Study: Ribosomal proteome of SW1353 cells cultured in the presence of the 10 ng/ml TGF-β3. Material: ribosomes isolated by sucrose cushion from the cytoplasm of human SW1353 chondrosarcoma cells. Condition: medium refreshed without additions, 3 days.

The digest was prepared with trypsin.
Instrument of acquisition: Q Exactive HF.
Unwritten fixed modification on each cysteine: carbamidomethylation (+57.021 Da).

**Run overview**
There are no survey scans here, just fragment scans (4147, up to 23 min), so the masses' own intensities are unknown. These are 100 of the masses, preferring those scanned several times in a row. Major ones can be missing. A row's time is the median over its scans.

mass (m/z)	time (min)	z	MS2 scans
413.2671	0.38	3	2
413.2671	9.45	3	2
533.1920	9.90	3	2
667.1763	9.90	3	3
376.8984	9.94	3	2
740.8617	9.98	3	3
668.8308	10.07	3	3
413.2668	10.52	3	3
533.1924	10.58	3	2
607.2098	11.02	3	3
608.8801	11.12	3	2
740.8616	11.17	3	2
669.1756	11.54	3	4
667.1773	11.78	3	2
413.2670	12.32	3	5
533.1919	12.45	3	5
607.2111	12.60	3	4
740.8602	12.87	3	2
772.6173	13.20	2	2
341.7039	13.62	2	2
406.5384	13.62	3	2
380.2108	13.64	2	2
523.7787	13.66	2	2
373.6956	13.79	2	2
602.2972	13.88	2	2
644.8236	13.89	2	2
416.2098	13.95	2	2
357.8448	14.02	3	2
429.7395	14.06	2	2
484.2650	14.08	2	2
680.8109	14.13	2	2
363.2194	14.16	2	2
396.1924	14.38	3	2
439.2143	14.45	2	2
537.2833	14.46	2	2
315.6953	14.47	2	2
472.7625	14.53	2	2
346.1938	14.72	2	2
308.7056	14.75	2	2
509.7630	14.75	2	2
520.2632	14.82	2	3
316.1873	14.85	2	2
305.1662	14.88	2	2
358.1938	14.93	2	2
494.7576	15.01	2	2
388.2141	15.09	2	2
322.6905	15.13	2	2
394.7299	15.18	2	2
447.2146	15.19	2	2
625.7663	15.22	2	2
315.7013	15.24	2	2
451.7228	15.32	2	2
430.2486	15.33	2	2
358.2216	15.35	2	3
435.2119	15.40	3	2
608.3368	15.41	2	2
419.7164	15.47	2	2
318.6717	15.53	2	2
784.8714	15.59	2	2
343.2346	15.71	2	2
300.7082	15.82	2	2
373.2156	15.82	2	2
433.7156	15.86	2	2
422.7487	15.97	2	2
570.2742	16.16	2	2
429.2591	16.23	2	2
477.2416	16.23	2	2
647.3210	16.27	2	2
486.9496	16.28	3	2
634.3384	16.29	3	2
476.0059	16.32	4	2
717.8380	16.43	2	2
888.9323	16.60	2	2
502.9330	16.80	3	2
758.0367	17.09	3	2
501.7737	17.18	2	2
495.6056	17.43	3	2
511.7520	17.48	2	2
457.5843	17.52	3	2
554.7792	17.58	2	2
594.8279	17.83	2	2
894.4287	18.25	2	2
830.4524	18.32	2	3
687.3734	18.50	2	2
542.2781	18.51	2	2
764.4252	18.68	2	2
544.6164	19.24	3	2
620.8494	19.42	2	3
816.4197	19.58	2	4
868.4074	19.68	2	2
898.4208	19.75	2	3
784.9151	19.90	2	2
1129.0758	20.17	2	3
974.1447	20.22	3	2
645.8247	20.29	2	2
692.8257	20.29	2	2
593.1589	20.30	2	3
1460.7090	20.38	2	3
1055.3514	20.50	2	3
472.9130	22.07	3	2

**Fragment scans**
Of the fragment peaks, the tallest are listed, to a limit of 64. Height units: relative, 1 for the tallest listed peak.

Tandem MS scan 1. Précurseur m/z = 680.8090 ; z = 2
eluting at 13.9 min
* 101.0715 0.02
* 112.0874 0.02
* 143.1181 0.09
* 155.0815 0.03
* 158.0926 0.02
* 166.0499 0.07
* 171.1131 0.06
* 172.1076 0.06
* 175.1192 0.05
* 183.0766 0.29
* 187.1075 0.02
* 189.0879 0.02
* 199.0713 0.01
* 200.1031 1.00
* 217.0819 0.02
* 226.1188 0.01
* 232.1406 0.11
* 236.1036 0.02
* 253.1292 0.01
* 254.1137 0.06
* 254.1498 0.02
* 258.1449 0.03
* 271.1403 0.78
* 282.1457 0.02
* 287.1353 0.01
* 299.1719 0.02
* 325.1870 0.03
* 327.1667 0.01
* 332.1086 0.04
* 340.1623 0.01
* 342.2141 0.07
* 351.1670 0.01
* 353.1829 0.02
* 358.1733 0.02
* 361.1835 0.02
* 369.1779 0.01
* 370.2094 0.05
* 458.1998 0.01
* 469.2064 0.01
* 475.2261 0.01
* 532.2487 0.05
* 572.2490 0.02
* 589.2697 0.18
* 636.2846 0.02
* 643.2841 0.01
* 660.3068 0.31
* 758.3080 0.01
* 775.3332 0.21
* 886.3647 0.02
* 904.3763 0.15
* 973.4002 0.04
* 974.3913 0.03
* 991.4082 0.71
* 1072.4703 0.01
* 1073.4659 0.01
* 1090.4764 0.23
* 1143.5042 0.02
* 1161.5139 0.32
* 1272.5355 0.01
Fragment assignments:
  175.1192 y1+ +R
  232.1406 y2+ +G
  361.1835 y3+ +E
  475.2261 y4+ +N
  532.2487 y5+ +G
  589.2697 y6+ +G
  660.3068 y7+ +A
  775.3332 y8+ +D
  904.3763 y9+ +E
  991.4082 y10+ +S
  1090.4764 y11+ +V
  1161.5139 y12+ +A
  200.1031 b2+ +AQ
  271.1403 b3+ +A
  370.2094 b4+ +V
  158.0926 y1-NH3+
  458.1998 y4-NH3+
  643.2841 y7-NH3+
  758.3080 y8-NH3+
  886.3647 y9-H2O+
  973.4002 y10-H2O+
  1072.4703 y11-H2O+
  1143.5042 y12-H2O+
  1272.5355 y13-NH3+
  636.2846 y13-H2O++
  183.0766 b2-NH3+
  253.1292 b3-H2O+
  254.1137 b3-NH3+
  353.1829 b4-NH3+
  172.1076 a2+
  342.2141 a4+
  143.1181 AV-CO internal
  171.1131 AV internal
  187.1075 VS internal
  189.0879 SE-CO internal
  199.0713 SE-H2O internal
  217.0819 SE internal
  258.1449 AVS internal
  299.1719 QAV internal
  332.1086 SED internal
  101.0715 Imm-Q
  112.0874 Imm-R-NH3
  1073.4659 y11-H2O+ isotope
Ranking:
* AQAVSEDAGGNEGR (0.99)

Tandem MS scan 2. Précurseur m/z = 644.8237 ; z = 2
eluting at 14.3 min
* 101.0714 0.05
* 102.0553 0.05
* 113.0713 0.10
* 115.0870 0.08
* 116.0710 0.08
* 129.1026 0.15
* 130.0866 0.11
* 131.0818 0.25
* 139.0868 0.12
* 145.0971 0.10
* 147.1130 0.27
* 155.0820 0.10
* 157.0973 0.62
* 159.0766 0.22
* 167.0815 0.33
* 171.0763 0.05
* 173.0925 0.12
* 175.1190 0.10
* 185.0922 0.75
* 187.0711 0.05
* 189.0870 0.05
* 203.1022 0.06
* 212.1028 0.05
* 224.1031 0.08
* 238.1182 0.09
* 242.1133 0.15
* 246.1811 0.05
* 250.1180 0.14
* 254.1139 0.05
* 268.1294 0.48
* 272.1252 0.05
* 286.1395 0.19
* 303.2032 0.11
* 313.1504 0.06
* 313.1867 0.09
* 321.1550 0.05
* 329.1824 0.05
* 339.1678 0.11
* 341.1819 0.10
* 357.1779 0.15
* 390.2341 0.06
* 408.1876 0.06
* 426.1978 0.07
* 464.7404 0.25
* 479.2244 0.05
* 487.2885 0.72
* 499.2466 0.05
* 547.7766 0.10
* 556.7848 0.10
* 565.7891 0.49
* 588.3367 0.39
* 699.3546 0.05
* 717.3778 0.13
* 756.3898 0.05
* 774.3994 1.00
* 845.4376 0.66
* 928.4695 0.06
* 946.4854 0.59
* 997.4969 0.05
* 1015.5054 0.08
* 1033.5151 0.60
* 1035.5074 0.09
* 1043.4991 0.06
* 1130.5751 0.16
Fragment assignments:
  147.1130 y1+ +K
  246.1811 y2+ +V
  303.2032 y3+ +G
  390.2341 y4+ +S
  487.2885 y5+ +P
  588.3367 y6+ +T
  717.3778 y7+ +E
  774.3994 y8+ +G
  845.4376 y9+ +A
  946.4854 y10+ +T
  1033.5151 y11+ +S
  1130.5751 y12+ +P
  565.7891 y12++
  159.0766 b2+ +AS
  129.1026 y1-H2O+
  130.0866 y1-NH3+
  756.3898 y8-H2O+
  928.4695 y10-H2O+
  464.7404 y10-H2O++
  1015.5054 y11-H2O+
  556.7848 y12-H2O++
  238.1182 b3-H2O+
  426.1978 b5-H2O+
  131.0818 a2+
  145.0971 TA-CO internal
  155.0820 TA-H2O internal
  157.0973 GV internal
  167.0815 SP-H2O internal
  171.0763 ST-H2O internal
  173.0925 TA internal
  185.0922 SP internal
  187.0711 GE internal
  189.0870 ST internal
  224.1031 PSG-H2O internal
  242.1133 PSG internal
  254.1139 SPS-H2O internal
  268.1294 PST-H2O internal
  272.1252 SPS internal
  286.1395 PST internal
  341.1819 PSGV internal
  357.1779 PSTA internal
  102.0553 Imm-E
Ranking:
* ASPSTAGETPSGVK (0.99)

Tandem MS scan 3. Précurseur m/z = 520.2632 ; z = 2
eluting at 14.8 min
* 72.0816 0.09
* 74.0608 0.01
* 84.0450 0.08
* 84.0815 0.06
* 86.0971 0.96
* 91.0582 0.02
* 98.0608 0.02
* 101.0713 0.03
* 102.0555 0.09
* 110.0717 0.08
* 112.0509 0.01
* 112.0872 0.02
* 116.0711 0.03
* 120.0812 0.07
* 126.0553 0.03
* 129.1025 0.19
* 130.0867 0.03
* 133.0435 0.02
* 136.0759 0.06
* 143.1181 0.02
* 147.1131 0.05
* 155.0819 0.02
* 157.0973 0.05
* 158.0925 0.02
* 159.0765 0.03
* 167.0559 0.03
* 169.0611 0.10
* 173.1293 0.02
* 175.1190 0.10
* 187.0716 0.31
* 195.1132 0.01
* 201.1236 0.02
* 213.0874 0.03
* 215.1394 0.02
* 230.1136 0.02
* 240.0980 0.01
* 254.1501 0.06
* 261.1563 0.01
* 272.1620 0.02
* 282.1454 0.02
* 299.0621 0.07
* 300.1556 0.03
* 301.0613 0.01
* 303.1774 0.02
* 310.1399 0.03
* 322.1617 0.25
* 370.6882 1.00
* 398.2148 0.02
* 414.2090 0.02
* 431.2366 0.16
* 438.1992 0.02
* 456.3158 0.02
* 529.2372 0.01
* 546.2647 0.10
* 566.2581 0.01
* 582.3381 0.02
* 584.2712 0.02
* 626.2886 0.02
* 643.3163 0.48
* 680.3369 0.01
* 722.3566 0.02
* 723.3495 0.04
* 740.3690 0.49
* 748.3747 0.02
Fragment assignments:
  175.1190 y1+ +R
  303.1774 y2+ +Q
  431.2366 y3+ +Q
  546.2647 y4+ +D
  643.3163 y5+ +P
  322.1617 y5++
  740.3690 y6+ +P
  370.6882 y6++
  187.0716 b2+ +EG
  300.1556 b3+ +I
  158.0925 y1-NH3+
  414.2090 y3-NH3+
  529.2372 y4-NH3+
  626.2886 y5-NH3+
  722.3566 y6-H2O+
  723.3495 y6-NH3+
  169.0611 b2-H2O+
  282.1454 b3-H2O+
  102.0555 a1+
  159.0765 a2+
  272.1620 a3+
  195.1132 PP internal
  213.0874 PD internal
  310.1399 PPD internal
  438.1992 PPDQ internal
  566.2581 PPDQQ internal
  84.0450 Imm-E-H2O
  86.0971 Imm-L/I
  101.0713 Imm-Q
  112.0872 Imm-R-NH3
Ranking:
* EGIPPDQQR (0.99)

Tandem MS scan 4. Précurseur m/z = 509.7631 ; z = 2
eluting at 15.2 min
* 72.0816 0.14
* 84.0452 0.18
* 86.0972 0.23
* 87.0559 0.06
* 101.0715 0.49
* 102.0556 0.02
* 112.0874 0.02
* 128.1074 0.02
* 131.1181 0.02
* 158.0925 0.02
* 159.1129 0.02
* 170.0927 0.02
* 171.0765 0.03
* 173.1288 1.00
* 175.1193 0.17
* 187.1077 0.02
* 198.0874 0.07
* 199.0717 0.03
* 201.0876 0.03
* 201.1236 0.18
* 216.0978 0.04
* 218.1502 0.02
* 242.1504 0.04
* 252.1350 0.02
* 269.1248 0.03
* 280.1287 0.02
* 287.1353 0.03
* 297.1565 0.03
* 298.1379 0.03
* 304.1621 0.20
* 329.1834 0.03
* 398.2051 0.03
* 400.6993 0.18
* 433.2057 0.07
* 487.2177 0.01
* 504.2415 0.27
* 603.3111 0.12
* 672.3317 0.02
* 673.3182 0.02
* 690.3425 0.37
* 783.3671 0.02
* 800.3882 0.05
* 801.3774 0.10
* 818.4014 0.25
Fragment assignments:
  175.1193 y1+ +R
  304.1621 y2+ +E
  433.2057 y3+ +E
  504.2415 y4+ +A
  603.3111 y5+ +V
  690.3425 y6+ +S
  818.4014 y7+ +Q
  201.1236 b2+ +SL
  329.1834 b3+ +Q
  158.0925 y1-NH3+
  287.1353 y2-NH3+
  487.2177 y4-NH3+
  672.3317 y6-H2O+
  673.3182 y6-NH3+
  800.3882 y7-H2O+
  801.3774 y7-NH3+
  400.6993 y7-H2O++
  398.2051 b4-H2O+
  173.1288 a2+
  159.1129 SV-CO internal
  187.1077 SV internal
  198.0874 QS-H2O internal
  201.0876 AE internal
  216.0978 QS internal
  242.1504 LQ internal
  72.0816 Imm-V
  84.0452 Imm-E-H2O
  86.0972 Imm-L/I
  101.0715 Imm-Q
  102.0556 Imm-E
  112.0874 Imm-R-NH3
Ranking:
* SLQSVAEER (0.99)

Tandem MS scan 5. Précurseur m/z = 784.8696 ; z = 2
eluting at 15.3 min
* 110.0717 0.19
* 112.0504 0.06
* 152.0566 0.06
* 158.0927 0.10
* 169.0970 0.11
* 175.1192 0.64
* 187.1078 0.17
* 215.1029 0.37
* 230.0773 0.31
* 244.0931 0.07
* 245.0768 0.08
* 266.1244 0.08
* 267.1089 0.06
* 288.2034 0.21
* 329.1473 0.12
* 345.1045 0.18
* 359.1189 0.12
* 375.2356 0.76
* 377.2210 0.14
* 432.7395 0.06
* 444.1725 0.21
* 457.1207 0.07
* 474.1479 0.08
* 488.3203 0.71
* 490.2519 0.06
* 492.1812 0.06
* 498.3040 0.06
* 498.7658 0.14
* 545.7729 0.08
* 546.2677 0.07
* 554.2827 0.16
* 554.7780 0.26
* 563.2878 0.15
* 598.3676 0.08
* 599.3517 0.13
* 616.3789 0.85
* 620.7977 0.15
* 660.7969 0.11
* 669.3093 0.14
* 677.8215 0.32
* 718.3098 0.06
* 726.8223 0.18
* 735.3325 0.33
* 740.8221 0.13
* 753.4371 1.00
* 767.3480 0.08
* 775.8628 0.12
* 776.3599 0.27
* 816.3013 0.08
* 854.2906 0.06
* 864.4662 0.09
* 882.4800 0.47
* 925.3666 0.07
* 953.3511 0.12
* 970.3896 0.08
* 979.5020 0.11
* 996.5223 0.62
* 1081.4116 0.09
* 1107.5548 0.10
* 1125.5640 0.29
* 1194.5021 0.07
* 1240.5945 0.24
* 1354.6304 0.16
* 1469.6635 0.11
Fragment assignments:
  175.1192 y1+ +R
  288.2034 y2+ +L
  375.2356 y3+ +S
  488.3203 y4+ +L
  616.3789 y5+ +Q
  753.4371 y6+ +H
  377.2210 y6++
  882.4800 y7+ +E
  996.5223 y8+ +N
  498.7658 y8++
  1125.5640 y9+ +E
  563.2878 y9++
  1240.5945 y10+ +D
  620.7977 y10++
  1354.6304 y11+ +N
  677.8215 y11++
  1469.6635 y12+ +D
  735.3325 y12++
  215.1029 b2+ +VD
  329.1473 b3+ +N
  444.1725 b4+ +D
  816.3013 b7+ +ENE
  1081.4116 b9+ +HQ
  1194.5021 b10+ +L
  158.0927 y1-NH3+
  598.3676 y5-H2O+
  599.3517 y5-NH3+
  864.4662 y7-H2O+
  432.7395 y7-H2O++
  979.5020 y8-NH3+
  490.2519 y8-NH3++
  1107.5548 y9-H2O+
  554.2827 y9-H2O++
  554.7780 y9-NH3++
  669.3093 y11-NH3++
  726.8223 y12-NH3++
  187.1078 a2+
  775.8628 prec-H2O++
  776.3599 prec-NH3++
  230.0773 DN internal
  244.0931 EN internal
  245.0768 DE internal
  266.1244 HQ internal
  267.1089 EH internal
  345.1045 DND internal
  359.1189 NDE internal
  474.1479 DNDE internal
  110.0717 Imm-H
Ranking:
* VDNDENEHQLSLR (0.99)

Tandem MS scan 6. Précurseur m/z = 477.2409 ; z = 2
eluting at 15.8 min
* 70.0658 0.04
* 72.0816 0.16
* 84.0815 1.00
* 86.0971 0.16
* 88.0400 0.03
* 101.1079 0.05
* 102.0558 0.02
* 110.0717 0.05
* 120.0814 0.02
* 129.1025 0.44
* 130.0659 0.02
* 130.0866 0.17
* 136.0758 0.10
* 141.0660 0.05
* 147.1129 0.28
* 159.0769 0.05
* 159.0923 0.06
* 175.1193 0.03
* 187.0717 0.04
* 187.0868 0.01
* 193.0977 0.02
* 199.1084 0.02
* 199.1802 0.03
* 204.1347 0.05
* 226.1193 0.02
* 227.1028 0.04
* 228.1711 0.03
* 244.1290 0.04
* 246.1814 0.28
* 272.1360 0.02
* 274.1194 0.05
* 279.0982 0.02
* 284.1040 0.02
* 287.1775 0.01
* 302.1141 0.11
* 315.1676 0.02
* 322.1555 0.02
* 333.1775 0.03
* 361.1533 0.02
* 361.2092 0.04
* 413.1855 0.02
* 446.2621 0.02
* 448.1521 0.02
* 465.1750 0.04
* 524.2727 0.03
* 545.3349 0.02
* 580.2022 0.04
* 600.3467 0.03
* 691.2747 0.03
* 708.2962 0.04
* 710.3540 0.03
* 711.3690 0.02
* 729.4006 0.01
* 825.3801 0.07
Fragment assignments:
  147.1129 y1+ +K
  246.1814 y2+ +V
  361.2092 y3+ +D
  524.2727 y4+ +Y
  710.3540 y5+ +W
  825.3801 y6+ +D
  244.1290 b2+ +KD
  708.2962 b5+ +WYD
  129.1025 y1-H2O+
  130.0866 y1-NH3+
  228.1711 y2-H2O+
  226.1193 b2-H2O+
  227.1028 b2-NH3+
  691.2747 b5-NH3+
  101.1079 a1+
  465.1750 DWY internal
  580.2022 DWYD internal
  72.0816 Imm-V
  84.0815 Imm-K-NH3
  88.0400 Imm-D
  136.0758 Imm-Y
  159.0923 Imm-W
Ranking:
* KDWYDVK (0.99)

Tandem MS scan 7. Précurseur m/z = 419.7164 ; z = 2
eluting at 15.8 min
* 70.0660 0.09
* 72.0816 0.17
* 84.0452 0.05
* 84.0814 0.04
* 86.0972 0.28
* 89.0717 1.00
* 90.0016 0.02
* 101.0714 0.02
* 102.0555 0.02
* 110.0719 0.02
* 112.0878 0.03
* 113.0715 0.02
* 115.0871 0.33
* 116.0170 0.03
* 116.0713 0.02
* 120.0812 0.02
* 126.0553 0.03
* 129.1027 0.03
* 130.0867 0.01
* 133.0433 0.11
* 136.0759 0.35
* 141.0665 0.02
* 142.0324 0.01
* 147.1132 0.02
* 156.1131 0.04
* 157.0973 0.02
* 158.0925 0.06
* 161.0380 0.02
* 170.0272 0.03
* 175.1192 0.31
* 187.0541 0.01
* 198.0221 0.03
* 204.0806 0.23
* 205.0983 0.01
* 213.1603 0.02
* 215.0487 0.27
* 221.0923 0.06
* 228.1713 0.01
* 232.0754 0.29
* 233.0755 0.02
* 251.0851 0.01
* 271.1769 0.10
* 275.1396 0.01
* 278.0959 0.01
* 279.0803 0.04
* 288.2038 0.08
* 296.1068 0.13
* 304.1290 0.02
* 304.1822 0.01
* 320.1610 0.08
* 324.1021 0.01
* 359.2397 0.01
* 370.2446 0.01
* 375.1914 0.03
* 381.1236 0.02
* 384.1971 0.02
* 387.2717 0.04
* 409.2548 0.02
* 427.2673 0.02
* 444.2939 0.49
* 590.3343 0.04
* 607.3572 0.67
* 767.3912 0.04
Fragment assignments:
  175.1192 y1+ +R
  288.2038 y2+ +L
  387.2717 y3+ +V
  444.2939 y4+ +G
  607.3572 y5+ +Y
  304.1822 y5++
  767.3912 y6+ +C
  384.1971 y6++
  232.0754 b2+ +AC
  158.0925 y1-NH3+
  271.1769 y2-NH3+
  370.2446 y3-NH3+
  427.2673 y4-NH3+
  590.3343 y5-NH3+
  204.0806 a2+
  129.1027 GV-CO internal
  157.0973 GV internal
  213.1603 VL internal
  221.0923 YG internal
  296.1068 CY-CO internal
  320.1610 YGV internal
  324.1021 CY internal
  381.1236 CYG internal
  72.0816 Imm-V
  86.0972 Imm-L/I
  112.0878 Imm-R-NH3
  133.0433 Imm-C(cam)
  136.0759 Imm-Y
Ranking:
* ACYGVLR (0.99)

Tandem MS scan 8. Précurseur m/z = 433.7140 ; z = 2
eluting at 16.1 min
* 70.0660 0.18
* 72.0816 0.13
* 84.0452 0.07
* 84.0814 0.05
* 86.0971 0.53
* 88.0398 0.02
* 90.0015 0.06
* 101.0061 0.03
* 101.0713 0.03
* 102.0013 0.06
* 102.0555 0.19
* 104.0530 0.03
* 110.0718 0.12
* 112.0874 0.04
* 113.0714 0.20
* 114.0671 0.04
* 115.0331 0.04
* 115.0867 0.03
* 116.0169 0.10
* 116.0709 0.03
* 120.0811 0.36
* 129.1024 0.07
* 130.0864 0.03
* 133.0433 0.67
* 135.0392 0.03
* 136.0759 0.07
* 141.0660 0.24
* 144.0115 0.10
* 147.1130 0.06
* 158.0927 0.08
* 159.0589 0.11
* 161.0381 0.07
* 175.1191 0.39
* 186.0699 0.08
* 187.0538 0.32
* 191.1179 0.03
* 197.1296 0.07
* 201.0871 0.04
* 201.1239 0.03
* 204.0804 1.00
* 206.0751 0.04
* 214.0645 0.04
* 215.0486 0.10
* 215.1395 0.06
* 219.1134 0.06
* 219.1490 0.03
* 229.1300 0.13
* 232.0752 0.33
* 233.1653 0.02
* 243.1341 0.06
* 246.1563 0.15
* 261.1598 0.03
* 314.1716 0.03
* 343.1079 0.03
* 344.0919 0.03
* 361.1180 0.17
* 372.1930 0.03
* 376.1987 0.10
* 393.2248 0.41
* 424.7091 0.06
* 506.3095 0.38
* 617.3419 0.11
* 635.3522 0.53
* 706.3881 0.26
Fragment assignments:
  175.1191 y1+ +R
  246.1563 y2+ +A
  393.2248 y3+ +F
  506.3095 y4+ +I
  635.3522 y5+ +E
  706.3881 y6+ +A
  232.0752 b2+ +CA
  361.1180 b3+ +E
  158.0927 y1-NH3+
  229.1300 y2-NH3+
  376.1987 y3-NH3+
  617.3419 y5-H2O+
  214.0645 b2-H2O+
  343.1079 b3-H2O+
  133.0433 a1+
  204.0804 a2+
  424.7091 prec-H2O++
  191.1179 FA-CO internal
  201.0871 AE internal
  215.1395 EI-CO internal
  219.1134 FA internal
  233.1653 IF-CO internal
  243.1341 EI internal
  261.1598 IF internal
  314.1716 AEI internal
  84.0452 Imm-E-H2O
  86.0971 Imm-L/I
  102.0555 Imm-E
  112.0874 Imm-R-NH3
  120.0811 Imm-F
Ranking:
* CAEIFAR (0.99)

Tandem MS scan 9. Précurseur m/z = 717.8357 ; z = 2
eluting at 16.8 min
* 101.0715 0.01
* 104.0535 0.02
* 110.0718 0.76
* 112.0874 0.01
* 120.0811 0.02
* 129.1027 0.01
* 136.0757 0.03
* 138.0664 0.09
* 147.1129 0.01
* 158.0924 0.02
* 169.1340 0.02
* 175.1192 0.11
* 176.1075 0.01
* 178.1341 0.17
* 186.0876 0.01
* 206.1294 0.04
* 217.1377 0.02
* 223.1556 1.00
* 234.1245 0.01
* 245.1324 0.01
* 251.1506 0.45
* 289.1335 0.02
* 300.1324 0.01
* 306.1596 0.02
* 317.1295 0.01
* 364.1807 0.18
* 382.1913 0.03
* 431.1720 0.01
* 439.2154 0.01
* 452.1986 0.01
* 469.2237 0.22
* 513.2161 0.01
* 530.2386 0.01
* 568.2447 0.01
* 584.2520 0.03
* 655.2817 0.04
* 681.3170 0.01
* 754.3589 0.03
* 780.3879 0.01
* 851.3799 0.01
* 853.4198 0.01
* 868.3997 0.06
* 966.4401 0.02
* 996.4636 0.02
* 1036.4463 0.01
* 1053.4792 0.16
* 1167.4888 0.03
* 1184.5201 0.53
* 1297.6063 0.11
Fragment assignments:
  175.1192 y1+ +R
  306.1596 y2+ +M
  469.2237 y3+ +Y
  584.2520 y4+ +D
  655.2817 y5+ +A
  754.3589 y6+ +V
  868.3997 y7+ +N
  996.4636 y8+ +Q
  1053.4792 y9+ +G
  1184.5201 y10+ +M
  1297.6063 y11+ +I
  251.1506 b2+ +HI
  382.1913 b3+ +M
  439.2154 b4+ +G
  681.3170 b6+ +QN
  780.3879 b7+ +V
  966.4401 b9+ +AD
  158.0924 y1-NH3+
  289.1335 y2-NH3+
  452.1986 y3-NH3+
  851.3799 y7-NH3+
  1036.4463 y9-NH3+
  1167.4888 y10-NH3+
  364.1807 b3-H2O+
  223.1556 a2+
  186.0876 GQ internal
  217.1377 IM-CO internal
  245.1324 IM internal
  300.1324 GQN internal
  317.1295 MGQ internal
  431.1720 MGQN internal
  101.0715 Imm-Q
  104.0535 Imm-M
  110.0718 Imm-H
  112.0874 Imm-R-NH3
  136.0757 Imm-Y
Ranking:
* HIMGQNVADYMR (0.99)

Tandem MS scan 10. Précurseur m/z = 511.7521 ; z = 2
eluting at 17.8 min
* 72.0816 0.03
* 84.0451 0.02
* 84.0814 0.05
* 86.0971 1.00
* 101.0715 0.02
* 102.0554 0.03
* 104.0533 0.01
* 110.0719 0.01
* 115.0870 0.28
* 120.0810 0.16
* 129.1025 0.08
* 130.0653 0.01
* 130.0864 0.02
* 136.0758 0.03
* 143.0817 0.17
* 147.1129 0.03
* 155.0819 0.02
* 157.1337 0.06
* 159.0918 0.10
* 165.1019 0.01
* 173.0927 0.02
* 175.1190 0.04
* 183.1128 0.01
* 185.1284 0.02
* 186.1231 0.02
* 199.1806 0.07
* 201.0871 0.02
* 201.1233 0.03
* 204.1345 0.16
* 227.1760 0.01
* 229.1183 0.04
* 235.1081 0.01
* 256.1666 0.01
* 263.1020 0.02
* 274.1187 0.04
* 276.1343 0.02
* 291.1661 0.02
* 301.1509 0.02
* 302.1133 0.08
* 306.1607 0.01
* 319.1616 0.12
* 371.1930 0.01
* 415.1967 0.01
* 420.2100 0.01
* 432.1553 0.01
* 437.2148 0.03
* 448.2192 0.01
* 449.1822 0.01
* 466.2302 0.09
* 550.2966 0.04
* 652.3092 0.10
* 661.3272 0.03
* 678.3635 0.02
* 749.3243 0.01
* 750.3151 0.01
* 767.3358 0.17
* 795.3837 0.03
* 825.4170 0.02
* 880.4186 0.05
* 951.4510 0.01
Fragment assignments:
  147.1129 y1+ +K
  204.1345 y2+ +G
  319.1616 y3+ +D
  466.2302 y4+ +F
  652.3092 y5+ +W
  767.3358 y6+ +D
  880.4186 y7+ +I
  951.4510 y8+ +A
  143.0817 b2+ +AA
  256.1666 b3+ +I
  371.1930 b4+ +D
  129.1025 y1-H2O+
  130.0864 y1-NH3+
  186.1231 y2-H2O+
  301.1509 y3-H2O+
  448.2192 y4-H2O+
  749.3243 y6-H2O+
  750.3151 y6-NH3+
  115.0870 a2+
  157.1337 AI-CO internal
  185.1284 AI internal
  201.1233 ID-CO internal
  229.1183 ID internal
  235.1081 FD-CO internal
  263.1020 FD internal
  274.1187 DW-CO internal
  302.1133 DW internal
  415.1967 IDW internal
  449.1822 DWF internal
  84.0814 Imm-K-NH3
  86.0971 Imm-L/I
  120.0810 Imm-F
  159.0918 Imm-W
Ranking:
* AAIDWFDGK (0.99)

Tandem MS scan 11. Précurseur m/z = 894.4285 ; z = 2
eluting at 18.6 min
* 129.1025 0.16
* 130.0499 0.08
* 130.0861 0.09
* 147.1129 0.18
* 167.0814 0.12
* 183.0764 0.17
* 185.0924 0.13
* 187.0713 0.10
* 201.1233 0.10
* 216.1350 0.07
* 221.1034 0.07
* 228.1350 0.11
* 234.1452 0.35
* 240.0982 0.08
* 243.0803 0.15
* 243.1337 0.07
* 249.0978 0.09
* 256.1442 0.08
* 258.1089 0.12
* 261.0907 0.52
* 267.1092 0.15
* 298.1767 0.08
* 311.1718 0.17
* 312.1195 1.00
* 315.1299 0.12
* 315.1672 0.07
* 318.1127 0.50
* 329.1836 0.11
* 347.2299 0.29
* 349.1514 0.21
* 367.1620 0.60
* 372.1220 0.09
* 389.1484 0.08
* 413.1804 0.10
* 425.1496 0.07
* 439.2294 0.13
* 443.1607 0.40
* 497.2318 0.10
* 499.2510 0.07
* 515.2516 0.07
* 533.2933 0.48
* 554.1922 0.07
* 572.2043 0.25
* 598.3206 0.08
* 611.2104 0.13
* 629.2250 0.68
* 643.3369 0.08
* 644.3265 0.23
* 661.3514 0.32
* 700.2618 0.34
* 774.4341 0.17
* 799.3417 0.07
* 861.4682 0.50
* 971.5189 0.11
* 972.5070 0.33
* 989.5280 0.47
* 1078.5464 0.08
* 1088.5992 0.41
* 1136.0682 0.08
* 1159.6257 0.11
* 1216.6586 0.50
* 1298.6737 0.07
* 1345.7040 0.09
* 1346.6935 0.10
Fragment assignments:
  147.1129 y1+ +K
  234.1452 y2+ +S
  347.2299 y3+ +L
  533.2933 y5+ +GE
  661.3514 y6+ +Q
  774.4341 y7+ +I
  861.4682 y8+ +S
  989.5280 y9+ +Q
  1088.5992 y10+ +V
  1159.6257 y11+ +A
  1216.6586 y12+ +G
  1345.7040 y13+ +E
  183.0764 b2+ +[Gln->pyro-Glu]-QA
  312.1195 b3+ +E
  443.1607 b4+ +M
  572.2043 b5+ +E
  629.2250 b6+ +G
  700.2618 b7+ +A
  129.1025 y1-H2O+
  130.0861 y1-NH3+
  216.1350 y2-H2O+
  643.3369 y6-H2O+
  644.3265 y6-NH3+
  971.5189 y9-H2O+
  972.5070 y9-NH3+
  425.1496 b4-H2O+
  554.1922 b5-H2O+
  611.2104 b6-H2O+
  187.0713 EG internal
  201.1233 SI internal
  228.1350 VQ internal
  240.0982 EGA-H2O internal
  243.0803 EM-H2O internal
  243.1337 EL internal
  258.1089 EGA internal
  261.0907 EM internal
  311.1718 QSI-H2O internal
  315.1299 QGE internal
  315.1672 VQS internal
  318.1127 MEG internal
  329.1836 QSI internal
  389.1484 MEGA internal
Ranking:
* [Gln->pyro-Glu]-QAEMEGAVQSIQGELSK (0.99)

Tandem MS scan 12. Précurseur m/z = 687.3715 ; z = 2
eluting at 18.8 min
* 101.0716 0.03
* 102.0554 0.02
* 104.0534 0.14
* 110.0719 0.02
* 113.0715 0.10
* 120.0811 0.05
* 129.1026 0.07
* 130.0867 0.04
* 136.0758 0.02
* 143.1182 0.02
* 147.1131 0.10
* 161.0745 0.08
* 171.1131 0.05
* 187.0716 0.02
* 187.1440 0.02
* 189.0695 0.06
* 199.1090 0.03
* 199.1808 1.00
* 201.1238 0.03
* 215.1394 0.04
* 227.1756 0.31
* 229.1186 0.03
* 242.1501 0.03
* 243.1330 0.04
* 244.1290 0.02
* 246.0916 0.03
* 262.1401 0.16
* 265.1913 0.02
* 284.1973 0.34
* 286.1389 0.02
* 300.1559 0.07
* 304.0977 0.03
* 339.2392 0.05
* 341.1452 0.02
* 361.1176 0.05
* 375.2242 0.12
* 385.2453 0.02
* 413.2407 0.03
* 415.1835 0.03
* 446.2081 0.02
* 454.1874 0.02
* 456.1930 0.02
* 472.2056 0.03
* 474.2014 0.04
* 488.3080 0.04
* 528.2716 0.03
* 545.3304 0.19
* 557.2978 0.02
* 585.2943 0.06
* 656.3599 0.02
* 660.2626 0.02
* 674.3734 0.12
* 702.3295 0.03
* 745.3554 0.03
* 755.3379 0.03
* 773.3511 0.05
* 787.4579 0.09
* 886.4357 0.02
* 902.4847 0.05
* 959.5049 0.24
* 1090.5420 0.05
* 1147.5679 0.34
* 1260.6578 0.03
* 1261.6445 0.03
Fragment assignments:
  147.1131 y1+ +K
  262.1401 y2+ +D
  375.2242 y3+ +I
  488.3080 y4+ +L
  545.3304 y5+ +G
  674.3734 y6+ +E
  787.4579 y7+ +I
  902.4847 y8+ +D
  959.5049 y9+ +G
  1090.5420 y10+ +M
  1147.5679 y11+ +G
  1260.6578 y12+ +L
  227.1756 b2+ +LL
  284.1973 b3+ +G
  886.4357 b9+
  129.1026 y1-H2O+
  130.0867 y1-NH3+
  244.1290 y2-H2O+
  656.3599 y6-H2O+
  199.1808 a2+
  143.1182 LG-CO internal
  161.0745 GM-CO internal
  171.1131 LG internal
  187.0716 EG internal
  189.0695 GM internal
  201.1238 DI-CO internal
  215.1394 IE-CO internal
  229.1186 DI internal
  243.1330 IE internal
  246.0916 GMG internal
  286.1389 GDI internal
  300.1559 IEG internal
  304.0977 MGD internal
  361.1176 GMGD internal
  413.2407 IEGL internal
  415.1835 GDIE internal
  102.0554 Imm-E
  104.0534 Imm-M
Ranking:
* LLGMGDIEGLIDK (0.99)

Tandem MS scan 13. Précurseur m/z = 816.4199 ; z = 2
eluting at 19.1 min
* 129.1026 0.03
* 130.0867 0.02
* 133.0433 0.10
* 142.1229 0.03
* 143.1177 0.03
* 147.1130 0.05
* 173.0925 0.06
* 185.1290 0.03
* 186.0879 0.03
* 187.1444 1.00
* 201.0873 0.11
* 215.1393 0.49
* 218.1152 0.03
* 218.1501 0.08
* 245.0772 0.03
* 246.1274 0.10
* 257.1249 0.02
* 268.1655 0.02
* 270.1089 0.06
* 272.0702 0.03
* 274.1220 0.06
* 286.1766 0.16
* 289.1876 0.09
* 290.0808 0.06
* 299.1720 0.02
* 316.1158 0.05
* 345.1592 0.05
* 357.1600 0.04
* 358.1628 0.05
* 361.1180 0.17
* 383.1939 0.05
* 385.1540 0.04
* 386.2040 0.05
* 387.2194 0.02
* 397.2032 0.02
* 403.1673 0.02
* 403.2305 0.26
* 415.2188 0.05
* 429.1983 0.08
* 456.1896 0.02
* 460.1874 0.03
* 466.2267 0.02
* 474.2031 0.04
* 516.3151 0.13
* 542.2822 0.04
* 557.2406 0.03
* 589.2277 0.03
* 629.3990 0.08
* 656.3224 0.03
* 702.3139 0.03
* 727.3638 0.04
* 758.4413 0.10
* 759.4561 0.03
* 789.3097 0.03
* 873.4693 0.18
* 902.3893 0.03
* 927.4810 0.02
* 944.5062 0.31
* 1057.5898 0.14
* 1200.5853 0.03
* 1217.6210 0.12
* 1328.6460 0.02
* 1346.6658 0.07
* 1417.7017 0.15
Fragment assignments:
  147.1130 y1+ +K
  218.1501 y2+ +A
  289.1876 y3+ +A
  403.2305 y4+ +N
  516.3151 y5+ +I
  629.3990 y6+ +L
  758.4413 y7+ +E
  873.4693 y8+ +D
  944.5062 y9+ +A
  1057.5898 y10+ +L
  1217.6210 y11+ +C
  1346.6658 y12+ +E
  1417.7017 y13+ +A
  215.1393 b2+ +TI
  286.1766 b3+ +A
  415.2188 b4+ +E
  129.1026 y1-H2O+
  130.0867 y1-NH3+
  386.2040 y4-NH3+
  927.4810 y9-NH3+
  1200.5853 y11-NH3+
  1328.6460 y12-H2O+
  268.1655 b3-H2O+
  557.2406 b5-H2O+
  187.1444 a2+
  173.0925 AE-CO internal
  185.1290 IA internal
  186.0879 NA internal
  201.0873 AE internal
  245.0772 DE internal
  246.1274 CL-CO internal
  257.1249 NAA internal
  272.0702 EC-H2O internal
  274.1220 CL internal
  290.0808 EC internal
  299.1720 INA internal
  316.1158 ADE internal
  345.1592 CLA internal
  358.1628 DEL internal
  361.1180 AEC internal
  385.1540 ECL-H2O internal
  403.1673 ECL internal
  429.1983 LADE internal
  460.1874 CLAD internal
  474.2031 IAEC internal
  133.0433 Imm-C(cam)
Ranking:
* TIAECLADELINAAK (0.99)

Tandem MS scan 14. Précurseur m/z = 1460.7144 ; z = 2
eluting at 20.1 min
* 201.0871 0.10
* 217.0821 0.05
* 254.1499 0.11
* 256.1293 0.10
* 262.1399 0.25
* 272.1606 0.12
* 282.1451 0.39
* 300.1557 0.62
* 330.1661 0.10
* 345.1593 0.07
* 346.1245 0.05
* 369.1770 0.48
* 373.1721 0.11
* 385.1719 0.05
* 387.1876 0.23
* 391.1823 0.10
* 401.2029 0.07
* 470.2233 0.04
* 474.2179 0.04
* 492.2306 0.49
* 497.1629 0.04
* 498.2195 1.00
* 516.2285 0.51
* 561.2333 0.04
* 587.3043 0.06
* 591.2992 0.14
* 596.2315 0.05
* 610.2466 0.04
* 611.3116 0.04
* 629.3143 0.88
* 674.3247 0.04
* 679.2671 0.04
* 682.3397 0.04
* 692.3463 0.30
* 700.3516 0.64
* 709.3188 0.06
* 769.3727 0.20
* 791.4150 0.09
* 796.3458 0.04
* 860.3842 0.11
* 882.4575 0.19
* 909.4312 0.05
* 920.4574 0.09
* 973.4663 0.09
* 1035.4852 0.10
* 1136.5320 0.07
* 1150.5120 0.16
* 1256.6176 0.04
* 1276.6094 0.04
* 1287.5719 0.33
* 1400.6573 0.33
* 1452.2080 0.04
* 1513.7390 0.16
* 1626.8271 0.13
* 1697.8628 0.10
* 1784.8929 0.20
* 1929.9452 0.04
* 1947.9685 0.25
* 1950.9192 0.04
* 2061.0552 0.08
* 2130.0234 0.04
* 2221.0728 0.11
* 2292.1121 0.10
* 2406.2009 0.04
Fragment assignments:
  262.1399 y2+ +DK
  391.1823 y3+ +E
  492.2306 y4+ +T
  591.2992 y5+ +V
  692.3463 y6+ +T
  791.4150 y7+ +V
  920.4574 y8+ +E
  1035.4852 y9+ +D
  1150.5120 y10+ +D
  1287.5719 y11+ +H
  1400.6573 y12+ +L
  1513.7390 y13+ +I
  1626.8271 y14+ +L
  1697.8628 y15+ +A
  1784.8929 y16+ +S
  1947.9685 y17+ +Y
  2061.0552 y18+ +I
  2221.0728 y19+ +C
  2292.1121 y20+ +A
  201.0871 b2+ +[Acetyl]-AS
  300.1557 b3+ +V
  387.1876 b4+ +S
  516.2285 b5+ +E
  629.3143 b6+ +L
  700.3516 b7+ +A
  860.3842 b8+ +C
  973.4663 b9+ +I
  1136.5320 b10+ +Y
  2130.0234 b19+
  373.1721 y3-H2O+
  474.2179 y4-H2O+
  1929.9452 y17-H2O+
  282.1451 b3-H2O+
  369.1770 b4-H2O+
  498.2195 b5-H2O+
  682.3397 b7-H2O+
  1256.6176 b23-H2O++
  272.1606 a3+
  1452.2080 prec-NH3++
  217.0821 SE internal
  330.1661 SEL internal
  345.1593 LAC internal
  346.1245 TED internal
  401.2029 SELA internal
  497.1629 HDDE internal
Ranking:
* [Acetyl]-ASVSELACIYSALILHDDEVTVTEDK (0.99)

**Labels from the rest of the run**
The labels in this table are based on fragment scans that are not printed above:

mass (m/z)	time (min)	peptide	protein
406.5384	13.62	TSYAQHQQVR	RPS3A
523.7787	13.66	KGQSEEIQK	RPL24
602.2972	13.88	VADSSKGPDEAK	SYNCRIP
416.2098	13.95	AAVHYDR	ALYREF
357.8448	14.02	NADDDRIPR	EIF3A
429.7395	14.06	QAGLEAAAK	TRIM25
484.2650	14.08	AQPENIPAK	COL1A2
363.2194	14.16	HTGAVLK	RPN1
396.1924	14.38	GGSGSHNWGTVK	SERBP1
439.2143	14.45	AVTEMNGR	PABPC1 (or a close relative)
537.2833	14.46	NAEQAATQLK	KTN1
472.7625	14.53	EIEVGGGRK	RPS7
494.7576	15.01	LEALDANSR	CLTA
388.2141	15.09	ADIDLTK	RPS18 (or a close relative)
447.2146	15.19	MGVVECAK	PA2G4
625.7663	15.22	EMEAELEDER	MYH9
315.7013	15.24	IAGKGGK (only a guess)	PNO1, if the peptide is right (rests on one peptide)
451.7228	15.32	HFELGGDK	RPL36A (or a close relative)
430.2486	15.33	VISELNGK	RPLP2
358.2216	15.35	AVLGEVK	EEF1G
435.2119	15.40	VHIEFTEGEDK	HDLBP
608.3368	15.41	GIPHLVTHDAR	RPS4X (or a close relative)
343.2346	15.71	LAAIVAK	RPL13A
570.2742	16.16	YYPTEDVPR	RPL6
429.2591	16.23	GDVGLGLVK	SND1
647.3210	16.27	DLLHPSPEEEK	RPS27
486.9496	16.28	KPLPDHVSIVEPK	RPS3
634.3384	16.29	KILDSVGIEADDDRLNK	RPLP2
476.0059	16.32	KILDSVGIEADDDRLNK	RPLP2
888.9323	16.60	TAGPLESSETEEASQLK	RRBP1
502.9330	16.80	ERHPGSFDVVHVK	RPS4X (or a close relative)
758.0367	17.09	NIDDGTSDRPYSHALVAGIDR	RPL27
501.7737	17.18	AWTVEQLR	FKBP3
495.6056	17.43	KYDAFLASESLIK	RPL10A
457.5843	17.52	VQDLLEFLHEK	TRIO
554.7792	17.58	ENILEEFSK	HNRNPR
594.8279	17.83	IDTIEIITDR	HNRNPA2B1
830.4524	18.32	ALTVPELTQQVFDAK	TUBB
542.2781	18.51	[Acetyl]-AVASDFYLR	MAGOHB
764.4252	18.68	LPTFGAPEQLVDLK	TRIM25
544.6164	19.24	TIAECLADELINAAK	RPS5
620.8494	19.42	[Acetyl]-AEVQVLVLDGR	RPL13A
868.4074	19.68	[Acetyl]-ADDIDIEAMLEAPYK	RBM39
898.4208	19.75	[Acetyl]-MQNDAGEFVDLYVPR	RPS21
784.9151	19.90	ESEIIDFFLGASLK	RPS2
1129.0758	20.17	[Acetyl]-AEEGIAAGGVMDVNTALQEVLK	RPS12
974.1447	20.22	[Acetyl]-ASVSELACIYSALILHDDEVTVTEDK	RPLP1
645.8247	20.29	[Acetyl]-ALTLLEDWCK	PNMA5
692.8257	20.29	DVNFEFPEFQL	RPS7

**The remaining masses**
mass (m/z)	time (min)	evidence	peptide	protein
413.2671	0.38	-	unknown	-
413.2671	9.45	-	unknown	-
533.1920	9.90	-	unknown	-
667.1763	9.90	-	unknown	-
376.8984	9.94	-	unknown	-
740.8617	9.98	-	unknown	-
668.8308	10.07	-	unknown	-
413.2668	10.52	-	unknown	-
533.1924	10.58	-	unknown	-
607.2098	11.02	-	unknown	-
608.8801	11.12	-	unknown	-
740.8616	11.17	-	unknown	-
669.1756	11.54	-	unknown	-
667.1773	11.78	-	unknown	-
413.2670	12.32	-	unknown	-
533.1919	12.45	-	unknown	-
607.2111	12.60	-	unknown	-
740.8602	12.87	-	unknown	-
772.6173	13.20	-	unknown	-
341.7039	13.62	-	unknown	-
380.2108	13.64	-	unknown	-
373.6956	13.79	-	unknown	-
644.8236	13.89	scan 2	ASPSTAGETPSGVK	EIF2B4
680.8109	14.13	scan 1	AQAVSEDAGGNEGR	EIF3B
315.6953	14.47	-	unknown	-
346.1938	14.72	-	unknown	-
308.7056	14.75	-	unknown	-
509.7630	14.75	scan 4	SLQSVAEER	RPL15
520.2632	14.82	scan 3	EGIPPDQQR	RPS27A (or a close relative)
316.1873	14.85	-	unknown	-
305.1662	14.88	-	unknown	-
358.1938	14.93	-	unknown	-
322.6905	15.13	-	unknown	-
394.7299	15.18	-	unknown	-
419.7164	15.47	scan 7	ACYGVLR	RPS3
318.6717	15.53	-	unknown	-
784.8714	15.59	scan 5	VDNDENEHQLSLR	NPM1
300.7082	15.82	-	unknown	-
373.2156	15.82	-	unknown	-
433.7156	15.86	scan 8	CAEIFAR	FARSB
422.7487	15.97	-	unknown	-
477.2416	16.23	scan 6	KDWYDVK	RPS3A
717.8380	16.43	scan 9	HIMGQNVADYMR	RPL5
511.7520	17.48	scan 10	AAIDWFDGK	FUS (or a close relative)
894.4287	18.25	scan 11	[Gln->pyro-Glu]-QAEMEGAVQSIQGELSK	CAVIN1
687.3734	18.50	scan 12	LLGMGDIEGLIDK	SRP54
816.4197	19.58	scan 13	TIAECLADELINAAK	RPS5
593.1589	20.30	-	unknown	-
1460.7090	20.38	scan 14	[Acetyl]-ASVSELACIYSALILHDDEVTVTEDK	RPLP1
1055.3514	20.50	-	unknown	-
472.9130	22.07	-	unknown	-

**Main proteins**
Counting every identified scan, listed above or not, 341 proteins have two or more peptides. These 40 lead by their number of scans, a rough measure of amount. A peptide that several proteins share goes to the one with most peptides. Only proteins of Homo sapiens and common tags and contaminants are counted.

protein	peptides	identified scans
Myosin-9 (MYH9, P35579)	100	142
Clathrin heavy chain 1 (CLTC, Q00610)	49	65
Filamin-A (FLNA, P21333)	54	61
Major vault protein (MVP, Q14764)	41	55
Ribosome-binding protein 1 (RRBP1, Q9P2E9)	37	42
Actin, cytoplasmic 1 (ACTB, P60709)	22	41
Staphylococcal nuclease domain-containing protein 1 (SND1, Q7KZF4)	32	37
Collagen alpha-1(I) chain (COL1A1, P02452)	30	32
Eukaryotic translation initiation factor 3 subunit A (EIF3A, Q14152)	23	28
Cytoskeleton-associated protein 4 (CKAP4, Q07065)	24	27
Heterogeneous nuclear ribonucleoprotein Q (SYNCRIP, O60506)	20	27
DNA-dependent protein kinase catalytic subunit (PRKDC, P78527)	26	26
Vigilin (HDLBP, Q00341)	23	26
Large ribosomal subunit protein uL3 (RPL3, P39023)	19	25
Bifunctional glutamate/proline--tRNA ligase (EPRS1, P07814)	21	23
Large ribosomal subunit protein uL4 (RPL4, P36578)	20	23
Large ribosomal subunit protein uL18 (RPL5, P46777)	16	23
Small ribosomal subunit protein eS1 (RPS3A, P61247)	16	23
Polyadenylate-binding protein 1 (PABPC1, P11940)	18	22
SERPINE1 mRNA-binding protein 1 (SERBP1, Q8NC51)	16	22
Small ribosomal subunit protein RACK1 (RACK1, P63244)	18	21
Heterogeneous nuclear ribonucleoprotein U (HNRNPU, Q00839)	17	21
Nucleolin (NCL, P19338)	19	20
Kinectin (KTN1, Q86UP2)	18	20
Serpin H1 (SERPINH1, P50454)	17	20
Interleukin enhancer-binding factor 3 (ILF3, Q12906)	16	20
Small ribosomal subunit protein uS3 (RPS3, P23396)	16	20
Large ribosomal subunit protein uL1 (RPL10A, P62906)	13	20
Large ribosomal subunit protein uL30 (RPL7, P18124)	17	19
E3 ubiquitin/ISG15 ligase TRIM25 (TRIM25, Q14258)	16	19
Small ribosomal subunit protein uS5 (RPS2, P15880)	14	19
Large ribosomal subunit protein uL10 (RPLP0, P05388)	13	19
X-ray repair cross-complementing protein 5 (XRCC5, P13010)	13	18
Small ribosomal subunit protein eS7 (RPS7, P62081)	11	18
Small ribosomal subunit protein eS12 (RPS12, P25398)	10	18
AP-2 complex subunit beta (AP2B1, P63010)	15	17
Small ribosomal subunit protein eS4, X isoform (RPS4X, P62701)	13	17
Phenylalanine--tRNA ligase beta subunit (FARSB, Q9NSD9)	16	16
Eukaryotic translation initiation factor 3 subunit C (EIF3C, Q99613)	13	16
Phenylalanine--tRNA ligase alpha subunit (FARSA, Q9Y285)	13	16